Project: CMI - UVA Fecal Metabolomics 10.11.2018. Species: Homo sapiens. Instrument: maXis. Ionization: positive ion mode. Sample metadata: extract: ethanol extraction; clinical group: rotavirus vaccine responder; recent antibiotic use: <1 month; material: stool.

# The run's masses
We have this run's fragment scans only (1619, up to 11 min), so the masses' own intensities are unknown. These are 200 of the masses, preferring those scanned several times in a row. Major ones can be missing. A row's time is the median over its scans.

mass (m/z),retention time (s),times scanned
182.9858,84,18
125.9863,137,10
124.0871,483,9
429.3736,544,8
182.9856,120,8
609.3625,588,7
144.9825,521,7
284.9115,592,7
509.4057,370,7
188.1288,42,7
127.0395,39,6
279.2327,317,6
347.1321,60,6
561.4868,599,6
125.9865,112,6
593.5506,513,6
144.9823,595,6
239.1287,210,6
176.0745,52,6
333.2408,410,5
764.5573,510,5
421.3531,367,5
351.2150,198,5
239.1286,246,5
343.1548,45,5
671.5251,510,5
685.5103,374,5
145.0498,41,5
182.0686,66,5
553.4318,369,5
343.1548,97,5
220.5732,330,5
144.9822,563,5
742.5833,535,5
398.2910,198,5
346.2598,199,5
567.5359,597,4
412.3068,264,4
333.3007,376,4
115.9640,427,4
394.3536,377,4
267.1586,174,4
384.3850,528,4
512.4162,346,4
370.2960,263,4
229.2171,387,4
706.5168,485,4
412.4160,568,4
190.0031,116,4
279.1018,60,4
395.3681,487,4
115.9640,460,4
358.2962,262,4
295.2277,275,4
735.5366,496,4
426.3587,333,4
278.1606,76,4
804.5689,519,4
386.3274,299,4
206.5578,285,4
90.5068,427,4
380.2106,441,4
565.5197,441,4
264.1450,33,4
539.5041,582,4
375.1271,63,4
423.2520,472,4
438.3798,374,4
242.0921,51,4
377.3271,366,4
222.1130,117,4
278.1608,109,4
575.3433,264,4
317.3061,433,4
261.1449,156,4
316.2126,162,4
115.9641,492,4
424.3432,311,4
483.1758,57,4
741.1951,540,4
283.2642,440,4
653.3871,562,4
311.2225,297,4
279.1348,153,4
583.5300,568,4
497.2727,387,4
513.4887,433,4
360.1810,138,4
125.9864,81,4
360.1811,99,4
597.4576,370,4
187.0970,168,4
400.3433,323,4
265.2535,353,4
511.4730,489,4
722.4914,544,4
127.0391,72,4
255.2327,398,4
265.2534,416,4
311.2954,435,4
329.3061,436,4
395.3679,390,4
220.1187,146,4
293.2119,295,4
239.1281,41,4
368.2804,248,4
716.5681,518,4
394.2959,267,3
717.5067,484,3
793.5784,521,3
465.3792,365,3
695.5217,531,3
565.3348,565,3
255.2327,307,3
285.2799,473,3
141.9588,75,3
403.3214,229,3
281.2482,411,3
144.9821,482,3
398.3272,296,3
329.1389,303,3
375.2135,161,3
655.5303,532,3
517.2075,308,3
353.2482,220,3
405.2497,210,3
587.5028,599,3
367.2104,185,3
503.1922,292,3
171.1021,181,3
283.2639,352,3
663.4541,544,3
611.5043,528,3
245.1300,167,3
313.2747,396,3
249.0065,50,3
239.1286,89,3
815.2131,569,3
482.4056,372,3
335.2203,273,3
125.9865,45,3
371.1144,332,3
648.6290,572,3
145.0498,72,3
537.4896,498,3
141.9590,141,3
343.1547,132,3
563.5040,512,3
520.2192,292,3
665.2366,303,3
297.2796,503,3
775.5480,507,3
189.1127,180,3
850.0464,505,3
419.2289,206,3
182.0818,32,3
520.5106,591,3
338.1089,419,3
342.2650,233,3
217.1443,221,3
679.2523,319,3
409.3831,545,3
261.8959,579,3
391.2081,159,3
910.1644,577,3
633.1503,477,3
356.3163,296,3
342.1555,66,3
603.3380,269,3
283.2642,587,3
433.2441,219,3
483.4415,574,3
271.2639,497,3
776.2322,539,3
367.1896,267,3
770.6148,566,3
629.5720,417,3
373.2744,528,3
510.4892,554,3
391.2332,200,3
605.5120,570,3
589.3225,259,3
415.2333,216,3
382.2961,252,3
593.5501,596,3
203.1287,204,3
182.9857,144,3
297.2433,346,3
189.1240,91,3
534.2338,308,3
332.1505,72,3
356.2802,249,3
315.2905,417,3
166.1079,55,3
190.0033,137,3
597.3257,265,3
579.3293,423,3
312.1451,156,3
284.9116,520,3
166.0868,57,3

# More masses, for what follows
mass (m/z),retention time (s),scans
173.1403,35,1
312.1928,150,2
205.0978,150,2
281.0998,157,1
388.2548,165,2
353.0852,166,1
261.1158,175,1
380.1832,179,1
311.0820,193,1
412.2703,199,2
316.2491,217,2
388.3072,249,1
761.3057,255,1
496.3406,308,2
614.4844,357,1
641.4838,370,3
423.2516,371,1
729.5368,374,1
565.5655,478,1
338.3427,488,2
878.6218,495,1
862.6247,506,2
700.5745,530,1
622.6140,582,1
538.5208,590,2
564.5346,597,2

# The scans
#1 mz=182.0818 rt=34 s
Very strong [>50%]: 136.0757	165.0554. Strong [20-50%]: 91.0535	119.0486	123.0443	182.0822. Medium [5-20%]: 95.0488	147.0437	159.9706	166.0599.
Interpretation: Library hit: Tyrosine; C9H11NO3; [M+H]+; NC(Cc1ccc(O)cc1)C(=O)O.
Peak assignments: 91.0535 = C7H7+ (loss of C2H5NO3); 95.0488 = C6H7O+ (loss of C3H5NO2); 119.0486 = C8H7O+ (loss of CH5NO2); 123.0443 = C7H7O2+ (loss of C2H5NO); 136.0757 = C8H10NO+ (loss of CH2O2); 147.0437 = C9H7O2+ (loss of H2O + NH3); 165.0554 = C9H9O3+ (loss of NH3); 182.0822 = precursor

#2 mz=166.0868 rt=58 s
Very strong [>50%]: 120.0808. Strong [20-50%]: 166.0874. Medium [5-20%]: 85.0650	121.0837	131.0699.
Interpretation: [M+H]+, C9H11NO2, NC(Cc1ccccc1)C(=O)O, Phenylalanine [level 2]. (Organic acids and derivatives / Carboxylic acids and derivatives).
Peak assignments: 120.0808 = C8H10N+ (loss of CH2O2); 166.0874 = precursor

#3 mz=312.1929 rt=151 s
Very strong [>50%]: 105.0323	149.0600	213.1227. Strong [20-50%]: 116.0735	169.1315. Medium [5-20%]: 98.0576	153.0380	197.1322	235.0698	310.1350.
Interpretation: Likely Val-pro-pro, CC(C)C(N)C(=O)N1CCCC1C(=O)N1CCCC1C(=O)O or a close isomer (C15H25N3O4, [M+H]+). (p = 0.82).
Peak assignments: 105.0323 = C5H3N3+•; 149.0600 = C9H9O2+; 213.1227 = C10H17N2O3+ (loss of C5H9NO)

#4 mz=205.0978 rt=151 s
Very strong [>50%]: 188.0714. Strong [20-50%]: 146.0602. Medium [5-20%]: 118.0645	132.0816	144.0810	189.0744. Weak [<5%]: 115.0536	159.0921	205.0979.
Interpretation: Level 2: Tryptophan | C11H12N2O2 | [M+H]+ | NC(Cc1c[nH]c2ccccc12)C(=O)O The spectrum does not separate it from O=C(O)CNCc1c[nH]c2ccccc12. Compound class: Indoles and derivatives.
Peak assignments: 115.0536 = C9H7+ (loss of C2H6N2O2); 118.0645 = C8H8N+ (loss of C3H5NO2); 132.0816 = C9H10N+ (loss of C2H3NO2); 144.0810 = C10H10N+ (loss of CH3NO2); 146.0602 = C9H8NO+ (loss of C2H5NO); 159.0921 = C10H11N2+ (loss of CH2O2); 188.0714 = C11H10NO2+ (loss of NH3); 205.0979 = precursor

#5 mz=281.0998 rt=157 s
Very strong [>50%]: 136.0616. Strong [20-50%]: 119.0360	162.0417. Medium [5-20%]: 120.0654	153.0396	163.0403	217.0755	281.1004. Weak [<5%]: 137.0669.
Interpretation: [M+H]+ of C10H12N6O4; best candidate, uncertain: 3-hydroxy-2-(7H-purin-6-ylcarbamoylamino)butanoic acid, CC(O)C(NC(=O)Nc1ncnc2nc[nH]c12)C(=O)O. (p = 0.58).
Peak assignments: 119.0360 = C5H3N4+; 120.0654 = C4H10NO3+; 136.0616 = C5H6N5+; 162.0417 = C6H4N5O+; 281.1004 = precursor
Chance of each structure for C10H12N6O4 [M+H]+: 58% 3-hydroxy-2-(7H-purin-6-ylcarbamoylamino)butanoic acid, CC(O)C(NC(=O)Nc1ncnc2nc[nH]c12)C(=O)O; 42% something else

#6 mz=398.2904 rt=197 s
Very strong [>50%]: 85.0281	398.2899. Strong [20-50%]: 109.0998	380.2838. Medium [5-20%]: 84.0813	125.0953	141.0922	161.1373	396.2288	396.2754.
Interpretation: Level 3: CAR 15:2;O | C22H39NO5 | [M+H]+. Only the carbons, unsaturation and extra oxygens of the chain are known.
Peak assignments: 84.0813 = C5H10N+; 85.0281 = C4H5O2+; 125.0953 = C8H13O+; 398.2899 = precursor

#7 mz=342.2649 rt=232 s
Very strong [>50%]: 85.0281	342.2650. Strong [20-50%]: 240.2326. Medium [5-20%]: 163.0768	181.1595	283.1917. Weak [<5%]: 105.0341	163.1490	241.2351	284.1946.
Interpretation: Level 3: CAR 12:1 | C19H35NO4 | [M+H]+.
Peak assignments: 85.0281 = C4H5O2+; 105.0341 = C7H5O+; 163.1490 = C12H19+; 181.1595 = C12H21O+; 240.2326 = C15H30NO+

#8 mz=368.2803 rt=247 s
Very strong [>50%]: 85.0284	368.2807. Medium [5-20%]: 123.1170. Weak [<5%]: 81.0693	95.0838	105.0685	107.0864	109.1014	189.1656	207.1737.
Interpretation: [M+H]+ of CAR 14:2, C21H37NO4 (rule-based lipid annotation).
Peak assignments: 81.0693 = C6H9+; 85.0284 = C4H5O2+; 107.0864 = C8H11+; 109.1014 = C8H13+; 123.1170 = C9H15+; 207.1737 = C14H23O+; 368.2807 = precursor

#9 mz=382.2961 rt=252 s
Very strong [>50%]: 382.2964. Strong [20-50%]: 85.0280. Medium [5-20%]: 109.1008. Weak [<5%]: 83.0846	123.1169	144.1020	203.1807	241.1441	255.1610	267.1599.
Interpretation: [M+H]+ of CAR 15:2, C22H39NO4 (rule-based lipid annotation). Double-bond position and branching are not determined.
Peak assignments: 83.0846 = C6H11+; 85.0280 = C4H5O2+; 109.1008 = C8H13+; 123.1169 = C9H15+; 144.1020 = C7H14NO2+; 241.1441 = C13H21O4+; 267.1599 = C15H23O4+; 382.2964 = precursor

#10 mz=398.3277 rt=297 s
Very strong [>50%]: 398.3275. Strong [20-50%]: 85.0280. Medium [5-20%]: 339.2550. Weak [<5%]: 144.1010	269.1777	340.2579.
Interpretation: CAR 16:1, C23H43NO4, [M+H]+; acylcarnitine by its class-specific fragments.
Peak assignments: 85.0280 = C4H5O2+; 144.1010 = C7H14NO2+; 398.3275 = precursor

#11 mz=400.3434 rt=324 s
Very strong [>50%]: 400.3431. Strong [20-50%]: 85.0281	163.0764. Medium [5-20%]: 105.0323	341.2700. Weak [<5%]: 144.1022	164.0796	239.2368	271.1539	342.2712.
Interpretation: Level 3: CAR 16:0 | C23H45NO4 | [M+H]+.
Peak assignments: 85.0281 = C4H5O2+; 144.1022 = C7H14NO2+; 239.2368 = C16H31O+; 400.3431 = precursor

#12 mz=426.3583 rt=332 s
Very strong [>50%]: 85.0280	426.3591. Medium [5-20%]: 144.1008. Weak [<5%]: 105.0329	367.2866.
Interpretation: acylcarnitine; CAR 18:1; C25H47NO4; [M+H]+.
Peak assignments: 85.0280 = C4H5O2+; 105.0329 = C7H5O+; 426.3591 = precursor

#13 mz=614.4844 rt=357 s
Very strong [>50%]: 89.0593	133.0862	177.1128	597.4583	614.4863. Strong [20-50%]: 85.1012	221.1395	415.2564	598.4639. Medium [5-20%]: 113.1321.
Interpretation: Tentatively CCCCCCCCCCCCCOCCOCCOCCOCCOCCOCCOCCOCCOCCO or a related isomer (C31H64O10, [M+NH4]+). (p = 0.51).
Peak assignments: 85.1012 = C6H13+; 89.0593 = C4H9O2+; 113.1321 = C8H17+; 133.0862 = C6H13O3+; 177.1128 = C8H17O4+; 597.4583 = C31H65O10+ (loss of NH3); 614.4863 = precursor
Chance of each structure for C31H64O10 [M+NH4]+: 37% CCCCCCCCCCCCCOCCOCCOCCOCCOCCOCCOCCOCCOCCO; 6% CC(C)CCCCCCCCCCOCCOCCOCCOCCOCCOCCOCCOCCOCCO; 4% CCCCCCCCCCC(C)COCCOCCOCCOCCOCCOCCOCCOCCOCCO; 53% something else

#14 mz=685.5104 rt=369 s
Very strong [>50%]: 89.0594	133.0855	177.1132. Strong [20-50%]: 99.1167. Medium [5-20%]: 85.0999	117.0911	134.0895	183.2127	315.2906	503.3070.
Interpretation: Tentatively CCCCCCCCCCCCCOCCOCCOCCOCCOCCOCCOCCOCCOCCOCCOCCO or a related isomer (C35H72O12, [M+H]+). (p = 0.51). Likely class: Organooxygen compounds.
Peak assignments: 89.0594 = C4H9O2+; 99.1167 = C7H15+; 117.0911 = C6H13O2+; 133.0855 = C6H13O3+; 503.3070 = C22H47O12+
Chance of each structure for C35H72O12 [M+H]+: 37% CCCCCCCCCCCCCOCCOCCOCCOCCOCCOCCOCCOCCOCCOCCOCCO; 4% CC(C)CCCCCCCCCCOCCOCCOCCOCCOCCOCCOCCOCCOCCOCCOCCO; 59% something else

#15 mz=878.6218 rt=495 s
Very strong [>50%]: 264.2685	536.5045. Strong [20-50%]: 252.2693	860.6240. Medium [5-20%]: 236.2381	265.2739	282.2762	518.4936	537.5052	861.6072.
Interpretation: Tentatively the lipid Hex2Cer 34:1;O3 (C46H87NO14, [M+H]+). A better scan would help confirm this. (p = 0.83).
Peak assignments: 236.2381 = C16H30N+; 252.2693 = C17H34N+; 264.2685 = C18H34N+; 518.4936 = C34H64NO2+; 536.5045 = C34H66NO3+

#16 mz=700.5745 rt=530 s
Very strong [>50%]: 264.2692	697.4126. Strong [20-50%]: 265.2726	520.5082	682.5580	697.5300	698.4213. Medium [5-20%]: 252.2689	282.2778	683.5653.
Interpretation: hexosylceramide; HexCer 18:1;O2/16:0; C40H77NO8; [M+H]+.
Peak assignments: 252.2689 = C17H34N+; 264.2692 = C18H34N+; 520.5082 = C34H66NO2+

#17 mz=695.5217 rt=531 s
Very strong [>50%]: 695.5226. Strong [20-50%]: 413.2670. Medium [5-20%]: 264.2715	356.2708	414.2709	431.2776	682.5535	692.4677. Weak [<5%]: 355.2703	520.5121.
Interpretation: Likely CCCCCCCCC=CCCCCCCCC(=O)OC1CCC2(C)C(C1)CC(O)C1C2CC(O)C2(C)C(C(C)CCC(=O)O)CCC12 or a close isomer (C42H72O6, [M+Na]+). (p = 0.78). Likely class: Steroids and steroid derivatives. Another ion of the same compound would help confirm this.
Peak assignments: 356.2708 = C24H36O2+•; 413.2670 = C24H38NaO4+; 431.2776 = C24H40NaO5+; 695.5226 = precursor

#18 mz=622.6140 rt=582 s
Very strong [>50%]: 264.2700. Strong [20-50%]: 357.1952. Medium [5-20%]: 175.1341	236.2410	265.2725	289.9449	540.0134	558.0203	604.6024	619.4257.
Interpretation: ceramide; Cer 18:1;O2/22:0; C40H79NO3; [M+H]+. Double-bond positions are not determined.
Peak assignments: 604.6024 = C40H78NO2+ (loss of H2O)

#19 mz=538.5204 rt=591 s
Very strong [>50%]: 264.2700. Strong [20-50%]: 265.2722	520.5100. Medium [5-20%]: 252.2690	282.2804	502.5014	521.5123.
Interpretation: ceramide; Cer 18:1;O2/16:0; C34H67NO3; [M+H]+.
Peak assignments: 252.2690 = C17H34N+; 520.5100 = C34H66NO2+ (loss of H2O)

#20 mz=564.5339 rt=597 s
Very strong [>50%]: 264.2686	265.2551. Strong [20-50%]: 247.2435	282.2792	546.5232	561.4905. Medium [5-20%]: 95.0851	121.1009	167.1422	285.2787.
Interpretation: Level 3: Cer 18:1;O2/18:1 | C36H69NO3 | [M+H]+.
Peak assignments: 95.0851 = C7H11+; 121.1009 = C9H13+; 167.1422 = C11H19O+; 264.2686 = C18H34N+; 282.2792 = C18H36NO+; 285.2787 = C18H37O2+; 546.5232 = C36H68NO2+ (loss of H2O)

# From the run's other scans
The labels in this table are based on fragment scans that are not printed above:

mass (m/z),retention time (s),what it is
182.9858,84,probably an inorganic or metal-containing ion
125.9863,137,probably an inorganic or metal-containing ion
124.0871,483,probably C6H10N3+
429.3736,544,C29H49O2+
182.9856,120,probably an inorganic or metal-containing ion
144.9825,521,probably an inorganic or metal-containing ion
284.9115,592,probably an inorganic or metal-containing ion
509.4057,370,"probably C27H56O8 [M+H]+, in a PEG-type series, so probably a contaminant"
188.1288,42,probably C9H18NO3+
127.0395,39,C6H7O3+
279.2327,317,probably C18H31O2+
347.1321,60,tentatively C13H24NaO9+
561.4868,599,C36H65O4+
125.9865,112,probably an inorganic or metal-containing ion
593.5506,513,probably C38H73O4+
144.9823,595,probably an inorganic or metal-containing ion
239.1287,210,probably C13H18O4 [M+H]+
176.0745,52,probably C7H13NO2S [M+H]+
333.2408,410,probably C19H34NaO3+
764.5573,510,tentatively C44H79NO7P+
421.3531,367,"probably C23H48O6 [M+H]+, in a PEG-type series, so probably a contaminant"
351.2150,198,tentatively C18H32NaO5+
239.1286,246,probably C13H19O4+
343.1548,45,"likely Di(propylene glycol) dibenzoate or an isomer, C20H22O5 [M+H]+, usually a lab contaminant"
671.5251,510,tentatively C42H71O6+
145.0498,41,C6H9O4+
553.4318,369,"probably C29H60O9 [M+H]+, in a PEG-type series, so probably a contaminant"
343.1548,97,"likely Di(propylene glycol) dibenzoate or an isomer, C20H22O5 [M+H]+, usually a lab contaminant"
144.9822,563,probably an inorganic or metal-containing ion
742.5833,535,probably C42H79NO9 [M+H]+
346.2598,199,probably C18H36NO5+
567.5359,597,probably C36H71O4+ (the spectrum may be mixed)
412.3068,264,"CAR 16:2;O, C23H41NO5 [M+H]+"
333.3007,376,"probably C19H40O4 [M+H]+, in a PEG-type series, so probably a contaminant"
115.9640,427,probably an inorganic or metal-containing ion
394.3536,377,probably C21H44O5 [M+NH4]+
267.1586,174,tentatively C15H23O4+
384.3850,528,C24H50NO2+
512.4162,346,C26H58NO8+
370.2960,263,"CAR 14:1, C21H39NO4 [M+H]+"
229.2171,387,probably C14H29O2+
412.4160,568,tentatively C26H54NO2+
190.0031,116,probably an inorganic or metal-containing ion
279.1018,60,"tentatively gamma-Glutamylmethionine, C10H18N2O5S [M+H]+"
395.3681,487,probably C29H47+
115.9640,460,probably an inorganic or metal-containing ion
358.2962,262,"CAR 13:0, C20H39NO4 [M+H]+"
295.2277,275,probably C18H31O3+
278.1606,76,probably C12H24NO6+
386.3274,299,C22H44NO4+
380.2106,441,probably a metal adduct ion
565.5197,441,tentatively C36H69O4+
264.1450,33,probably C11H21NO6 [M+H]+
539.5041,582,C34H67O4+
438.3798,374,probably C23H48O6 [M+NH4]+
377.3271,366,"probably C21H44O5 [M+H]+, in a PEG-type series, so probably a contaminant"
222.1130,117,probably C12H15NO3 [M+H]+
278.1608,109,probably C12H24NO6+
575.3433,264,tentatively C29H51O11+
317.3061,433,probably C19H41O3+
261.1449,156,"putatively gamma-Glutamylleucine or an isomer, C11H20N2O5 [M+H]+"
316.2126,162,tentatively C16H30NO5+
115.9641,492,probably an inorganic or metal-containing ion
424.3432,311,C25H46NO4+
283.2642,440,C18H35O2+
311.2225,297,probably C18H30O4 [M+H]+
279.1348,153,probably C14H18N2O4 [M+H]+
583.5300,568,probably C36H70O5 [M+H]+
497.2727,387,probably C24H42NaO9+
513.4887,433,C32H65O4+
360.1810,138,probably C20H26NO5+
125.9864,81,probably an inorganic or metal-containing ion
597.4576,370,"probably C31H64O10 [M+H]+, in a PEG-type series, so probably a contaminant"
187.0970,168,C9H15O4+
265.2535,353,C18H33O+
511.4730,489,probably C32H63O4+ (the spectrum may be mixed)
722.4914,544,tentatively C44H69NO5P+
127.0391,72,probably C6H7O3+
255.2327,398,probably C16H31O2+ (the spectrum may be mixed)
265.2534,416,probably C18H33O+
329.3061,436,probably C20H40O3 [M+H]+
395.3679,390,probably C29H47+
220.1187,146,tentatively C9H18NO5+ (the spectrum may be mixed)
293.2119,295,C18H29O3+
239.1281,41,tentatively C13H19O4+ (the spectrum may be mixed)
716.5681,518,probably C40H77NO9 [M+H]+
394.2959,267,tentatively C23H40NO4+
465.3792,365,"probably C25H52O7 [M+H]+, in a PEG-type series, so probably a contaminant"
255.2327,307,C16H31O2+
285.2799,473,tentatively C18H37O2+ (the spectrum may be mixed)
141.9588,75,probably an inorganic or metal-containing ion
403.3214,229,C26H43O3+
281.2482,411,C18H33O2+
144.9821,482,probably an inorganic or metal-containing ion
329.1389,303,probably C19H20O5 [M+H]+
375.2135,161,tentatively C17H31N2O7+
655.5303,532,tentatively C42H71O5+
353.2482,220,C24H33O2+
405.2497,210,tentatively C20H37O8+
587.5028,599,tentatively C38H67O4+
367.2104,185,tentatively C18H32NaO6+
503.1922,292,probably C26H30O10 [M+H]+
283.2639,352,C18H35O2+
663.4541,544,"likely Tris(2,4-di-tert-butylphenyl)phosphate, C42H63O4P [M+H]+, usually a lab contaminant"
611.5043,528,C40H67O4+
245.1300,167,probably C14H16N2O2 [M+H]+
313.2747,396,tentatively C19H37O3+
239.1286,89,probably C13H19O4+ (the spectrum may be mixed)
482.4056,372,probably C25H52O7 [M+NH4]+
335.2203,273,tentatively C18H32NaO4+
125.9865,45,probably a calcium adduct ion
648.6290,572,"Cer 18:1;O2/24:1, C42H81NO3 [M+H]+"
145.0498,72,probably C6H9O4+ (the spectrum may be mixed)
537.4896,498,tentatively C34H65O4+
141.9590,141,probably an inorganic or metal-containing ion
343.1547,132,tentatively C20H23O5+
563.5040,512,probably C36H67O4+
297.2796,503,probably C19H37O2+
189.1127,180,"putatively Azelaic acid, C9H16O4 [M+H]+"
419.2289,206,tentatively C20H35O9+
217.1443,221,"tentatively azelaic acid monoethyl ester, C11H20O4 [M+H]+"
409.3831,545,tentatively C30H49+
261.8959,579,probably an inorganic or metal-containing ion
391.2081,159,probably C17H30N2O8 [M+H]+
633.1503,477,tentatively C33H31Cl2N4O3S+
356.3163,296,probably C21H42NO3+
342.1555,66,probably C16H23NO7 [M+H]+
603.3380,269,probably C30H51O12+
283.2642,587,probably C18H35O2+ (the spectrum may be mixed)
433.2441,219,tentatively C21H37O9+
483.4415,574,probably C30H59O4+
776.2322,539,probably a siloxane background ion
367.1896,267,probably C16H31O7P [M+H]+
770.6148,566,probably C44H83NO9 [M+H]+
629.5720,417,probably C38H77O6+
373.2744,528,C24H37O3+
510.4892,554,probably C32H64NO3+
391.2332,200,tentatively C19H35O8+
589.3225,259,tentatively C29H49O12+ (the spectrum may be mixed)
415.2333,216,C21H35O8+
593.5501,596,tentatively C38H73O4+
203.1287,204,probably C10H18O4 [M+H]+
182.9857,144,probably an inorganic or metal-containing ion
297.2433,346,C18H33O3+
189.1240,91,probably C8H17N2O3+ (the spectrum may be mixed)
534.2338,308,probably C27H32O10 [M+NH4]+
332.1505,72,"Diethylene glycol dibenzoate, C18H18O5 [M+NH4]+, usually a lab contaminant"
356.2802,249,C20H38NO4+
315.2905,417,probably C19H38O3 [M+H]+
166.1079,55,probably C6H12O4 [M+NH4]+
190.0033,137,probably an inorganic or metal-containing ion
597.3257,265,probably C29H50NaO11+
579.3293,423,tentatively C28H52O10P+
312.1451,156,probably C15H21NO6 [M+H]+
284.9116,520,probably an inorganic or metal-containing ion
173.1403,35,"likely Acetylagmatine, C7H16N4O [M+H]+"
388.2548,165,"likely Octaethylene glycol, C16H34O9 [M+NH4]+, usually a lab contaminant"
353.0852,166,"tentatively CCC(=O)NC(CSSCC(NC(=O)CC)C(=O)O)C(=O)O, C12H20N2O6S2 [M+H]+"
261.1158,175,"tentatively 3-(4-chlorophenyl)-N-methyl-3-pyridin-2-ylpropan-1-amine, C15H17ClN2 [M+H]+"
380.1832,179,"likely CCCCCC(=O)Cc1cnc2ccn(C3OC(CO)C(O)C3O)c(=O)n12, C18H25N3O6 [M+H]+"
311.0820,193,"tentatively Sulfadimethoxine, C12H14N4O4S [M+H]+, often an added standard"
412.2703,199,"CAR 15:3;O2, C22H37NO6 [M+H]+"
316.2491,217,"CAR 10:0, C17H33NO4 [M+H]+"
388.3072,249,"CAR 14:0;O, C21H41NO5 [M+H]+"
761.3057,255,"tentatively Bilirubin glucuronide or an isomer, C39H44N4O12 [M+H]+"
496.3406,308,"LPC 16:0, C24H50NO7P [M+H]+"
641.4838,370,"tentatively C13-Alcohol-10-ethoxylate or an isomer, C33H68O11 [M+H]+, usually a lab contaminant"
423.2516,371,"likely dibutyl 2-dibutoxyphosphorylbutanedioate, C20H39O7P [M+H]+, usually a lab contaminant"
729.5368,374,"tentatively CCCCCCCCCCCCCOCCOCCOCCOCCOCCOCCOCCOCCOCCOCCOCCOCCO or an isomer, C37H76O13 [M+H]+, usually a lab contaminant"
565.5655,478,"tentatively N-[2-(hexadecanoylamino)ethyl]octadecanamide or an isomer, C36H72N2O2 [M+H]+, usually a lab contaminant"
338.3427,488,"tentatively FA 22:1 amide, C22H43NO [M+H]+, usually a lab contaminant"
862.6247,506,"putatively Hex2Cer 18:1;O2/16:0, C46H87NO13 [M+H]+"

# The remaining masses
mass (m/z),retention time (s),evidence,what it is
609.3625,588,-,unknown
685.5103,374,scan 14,"tentatively CCCCCCCCCCCCCOCCOCCOCCOCCOCCOCCOCCOCCOCCOCCOCCO or an isomer, C35H72O12 [M+H]+, usually a lab contaminant"
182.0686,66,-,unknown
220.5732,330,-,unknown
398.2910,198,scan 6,"CAR 15:2;O, C22H39NO5 [M+H]+"
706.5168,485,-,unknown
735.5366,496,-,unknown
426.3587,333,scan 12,"CAR 18:1, C25H47NO4 [M+H]+"
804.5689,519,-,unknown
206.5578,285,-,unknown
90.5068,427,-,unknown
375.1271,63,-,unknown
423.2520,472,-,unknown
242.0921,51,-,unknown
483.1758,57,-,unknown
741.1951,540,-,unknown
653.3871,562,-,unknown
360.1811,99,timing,"probably [M+NH4]+ of the molecule that gives 343.1548 (likely Di(propylene glycol) dibenzoate or an isomer), usually a lab contaminant"
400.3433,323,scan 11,"CAR 16:0, C23H45NO4 [M+H]+"
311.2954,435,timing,probably [M+H-H2O]+ of the molecule that gives 329.3061 (C20H40O3)
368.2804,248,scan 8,"CAR 14:2, C21H37NO4 [M+H]+"
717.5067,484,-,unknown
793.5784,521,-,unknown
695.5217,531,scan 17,"likely CCCCCCCCC=CCCCCCCCC(=O)OC1CCC2(C)C(C1)CC(O)C1C2CC(O)C2(C)C(C(C)CCC(=O)O)CCC12 or an isomer, C42H72O6 [M+Na]+"
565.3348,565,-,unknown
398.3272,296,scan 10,"CAR 16:1, C23H43NO4 [M+H]+"
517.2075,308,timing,probably [M+H]+ of the molecule that gives 534.2338 (C27H32O10)
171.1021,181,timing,probably [M+H-H2O]+ of the molecule that gives 189.1127 (putatively Azelaic acid)
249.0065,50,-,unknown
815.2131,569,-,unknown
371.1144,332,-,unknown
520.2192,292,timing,probably [M+NH4]+ of the molecule that gives 503.1922 (C26H30O10)
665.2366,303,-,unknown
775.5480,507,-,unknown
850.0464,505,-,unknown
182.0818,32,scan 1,"putatively Tyrosine, C9H11NO3 [M+H]+"
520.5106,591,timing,probably [M+H-H2O]+ of the molecule that gives 538.5208 (Cer 18:1;O2/16:0)
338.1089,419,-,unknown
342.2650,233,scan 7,"CAR 12:1, C19H35NO4 [M+H]+"
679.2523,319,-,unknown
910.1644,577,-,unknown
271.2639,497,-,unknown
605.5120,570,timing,probably [M+Na]+ of the molecule that gives 583.5300 (C36H70O5)
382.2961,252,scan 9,"CAR 15:2, C22H39NO4 [M+H]+"
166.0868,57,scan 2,"putatively Phenylalanine, C9H11NO2 [M+H]+"
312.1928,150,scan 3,"likely Val-pro-pro or an isomer, C15H25N3O4 [M+H]+"
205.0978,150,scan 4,"putatively Tryptophan or an isomer, C11H12N2O2 [M+H]+"
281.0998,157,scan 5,"tentatively 3-hydroxy-2-(7H-purin-6-ylcarbamoylamino)butanoic acid, C10H12N6O4 [M+H]+"
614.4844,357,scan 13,"tentatively CCCCCCCCCCCCCOCCOCCOCCOCCOCCOCCOCCOCCOCCO or an isomer, C31H64O10 [M+NH4]+, usually a lab contaminant"
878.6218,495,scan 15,"tentatively Hex2Cer 34:1;O3, C46H87NO14 [M+H]+"
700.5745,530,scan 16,"HexCer 18:1;O2/16:0, C40H77NO8 [M+H]+"
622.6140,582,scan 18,"Cer 18:1;O2/22:0, C40H79NO3 [M+H]+"
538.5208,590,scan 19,"Cer 18:1;O2/16:0, C34H67NO3 [M+H]+"
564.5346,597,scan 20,"Cer 18:1;O2/18:1, C36H69NO3 [M+H]+"

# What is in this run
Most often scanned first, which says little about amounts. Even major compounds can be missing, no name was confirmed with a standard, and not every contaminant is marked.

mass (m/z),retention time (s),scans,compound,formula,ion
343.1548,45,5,"likely Di(propylene glycol) dibenzoate or an isomer, usually a lab contaminant",C20H22O5,[M+H]+
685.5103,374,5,"tentatively CCCCCCCCCCCCCOCCOCCOCCOCCOCCOCCOCCOCCOCCOCCOCCO or an isomer, usually a lab contaminant",C35H72O12,[M+H]+
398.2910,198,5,CAR 15:2;O,C22H39NO5,[M+H]+
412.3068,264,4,CAR 16:2;O,C23H41NO5,[M+H]+
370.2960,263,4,CAR 14:1,C21H39NO4,[M+H]+
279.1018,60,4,tentatively gamma-Glutamylmethionine,C10H18N2O5S,[M+H]+
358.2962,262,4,CAR 13:0,C20H39NO4,[M+H]+
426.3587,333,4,CAR 18:1,C25H47NO4,[M+H]+
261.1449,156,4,putatively gamma-Glutamylleucine or an isomer,C11H20N2O5,[M+H]+
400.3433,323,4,CAR 16:0,C23H45NO4,[M+H]+
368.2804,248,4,CAR 14:2,C21H37NO4,[M+H]+
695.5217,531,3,likely CCCCCCCCC=CCCCCCCCC(=O)OC1CCC2(C)C(C1)CC(O)C1C2CC(O)C2(C)C(C(C)CCC(=O)O)CCC12 or an isomer,C42H72O6,[M+Na]+
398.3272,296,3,CAR 16:1,C23H43NO4,[M+H]+
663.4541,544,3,"likely Tris(2,4-di-tert-butylphenyl)phosphate, usually a lab contaminant",C42H63O4P,[M+H]+
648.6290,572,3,Cer 18:1;O2/24:1,C42H81NO3,[M+H]+
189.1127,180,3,putatively Azelaic acid,C9H16O4,[M+H]+
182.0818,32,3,putatively Tyrosine,C9H11NO3,[M+H]+
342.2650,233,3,CAR 12:1,C19H35NO4,[M+H]+
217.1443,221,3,tentatively azelaic acid monoethyl ester,C11H20O4,[M+H]+
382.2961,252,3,CAR 15:2,C22H39NO4,[M+H]+
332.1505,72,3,"Diethylene glycol dibenzoate, usually a lab contaminant",C18H18O5,[M+NH4]+
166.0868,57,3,putatively Phenylalanine,C9H11NO2,[M+H]+
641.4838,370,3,"tentatively C13-Alcohol-10-ethoxylate or an isomer, usually a lab contaminant",C33H68O11,[M+H]+
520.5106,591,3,Cer 18:1;O2/16:0,C34H67NO3,probably [M+H-H2O]+
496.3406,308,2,LPC 16:0,C24H50NO7P,[M+H]+
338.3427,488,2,"tentatively FA 22:1 amide, usually a lab contaminant",C22H43NO,[M+H]+
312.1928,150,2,likely Val-pro-pro or an isomer,C15H25N3O4,[M+H]+
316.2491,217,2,CAR 10:0,C17H33NO4,[M+H]+
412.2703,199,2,CAR 15:3;O2,C22H37NO6,[M+H]+
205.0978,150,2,putatively Tryptophan or an isomer,C11H12N2O2,[M+H]+
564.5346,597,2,Cer 18:1;O2/18:1,C36H69NO3,[M+H]+
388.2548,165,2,"likely Octaethylene glycol, usually a lab contaminant",C16H34O9,[M+NH4]+
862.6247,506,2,putatively Hex2Cer 18:1;O2/16:0,C46H87NO13,[M+H]+
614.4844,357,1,"tentatively CCCCCCCCCCCCCOCCOCCOCCOCCOCCOCCOCCOCCOCCO or an isomer, usually a lab contaminant",C31H64O10,[M+NH4]+
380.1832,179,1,likely CCCCCC(=O)Cc1cnc2ccn(C3OC(CO)C(O)C3O)c(=O)n12,C18H25N3O6,[M+H]+
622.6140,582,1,Cer 18:1;O2/22:0,C40H79NO3,[M+H]+
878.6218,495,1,tentatively Hex2Cer 34:1;O3,C46H87NO14,[M+H]+
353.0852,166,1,tentatively CCC(=O)NC(CSSCC(NC(=O)CC)C(=O)O)C(=O)O,C12H20N2O6S2,[M+H]+
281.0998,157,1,tentatively 3-hydroxy-2-(7H-purin-6-ylcarbamoylamino)butanoic acid,C10H12N6O4,[M+H]+
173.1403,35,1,likely Acetylagmatine,C7H16N4O,[M+H]+
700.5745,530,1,HexCer 18:1;O2/16:0,C40H77NO8,[M+H]+
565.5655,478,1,"tentatively N-[2-(hexadecanoylamino)ethyl]octadecanamide or an isomer, usually a lab contaminant",C36H72N2O2,[M+H]+
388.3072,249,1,CAR 14:0;O,C21H41NO5,[M+H]+
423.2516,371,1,"likely dibutyl 2-dibutoxyphosphorylbutanedioate, usually a lab contaminant",C20H39O7P,[M+H]+
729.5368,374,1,"tentatively CCCCCCCCCCCCCOCCOCCOCCOCCOCCOCCOCCOCCOCCOCCOCCOCCO or an isomer, usually a lab contaminant",C37H76O13,[M+H]+
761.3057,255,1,tentatively Bilirubin glucuronide or an isomer,C39H44N4O12,[M+H]+
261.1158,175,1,tentatively 3-(4-chlorophenyl)-N-methyl-3-pyridin-2-ylpropan-1-amine,C15H17ClN2,[M+H]+
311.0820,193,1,"tentatively Sulfadimethoxine, often an added standard",C12H14N4O4S,[M+H]+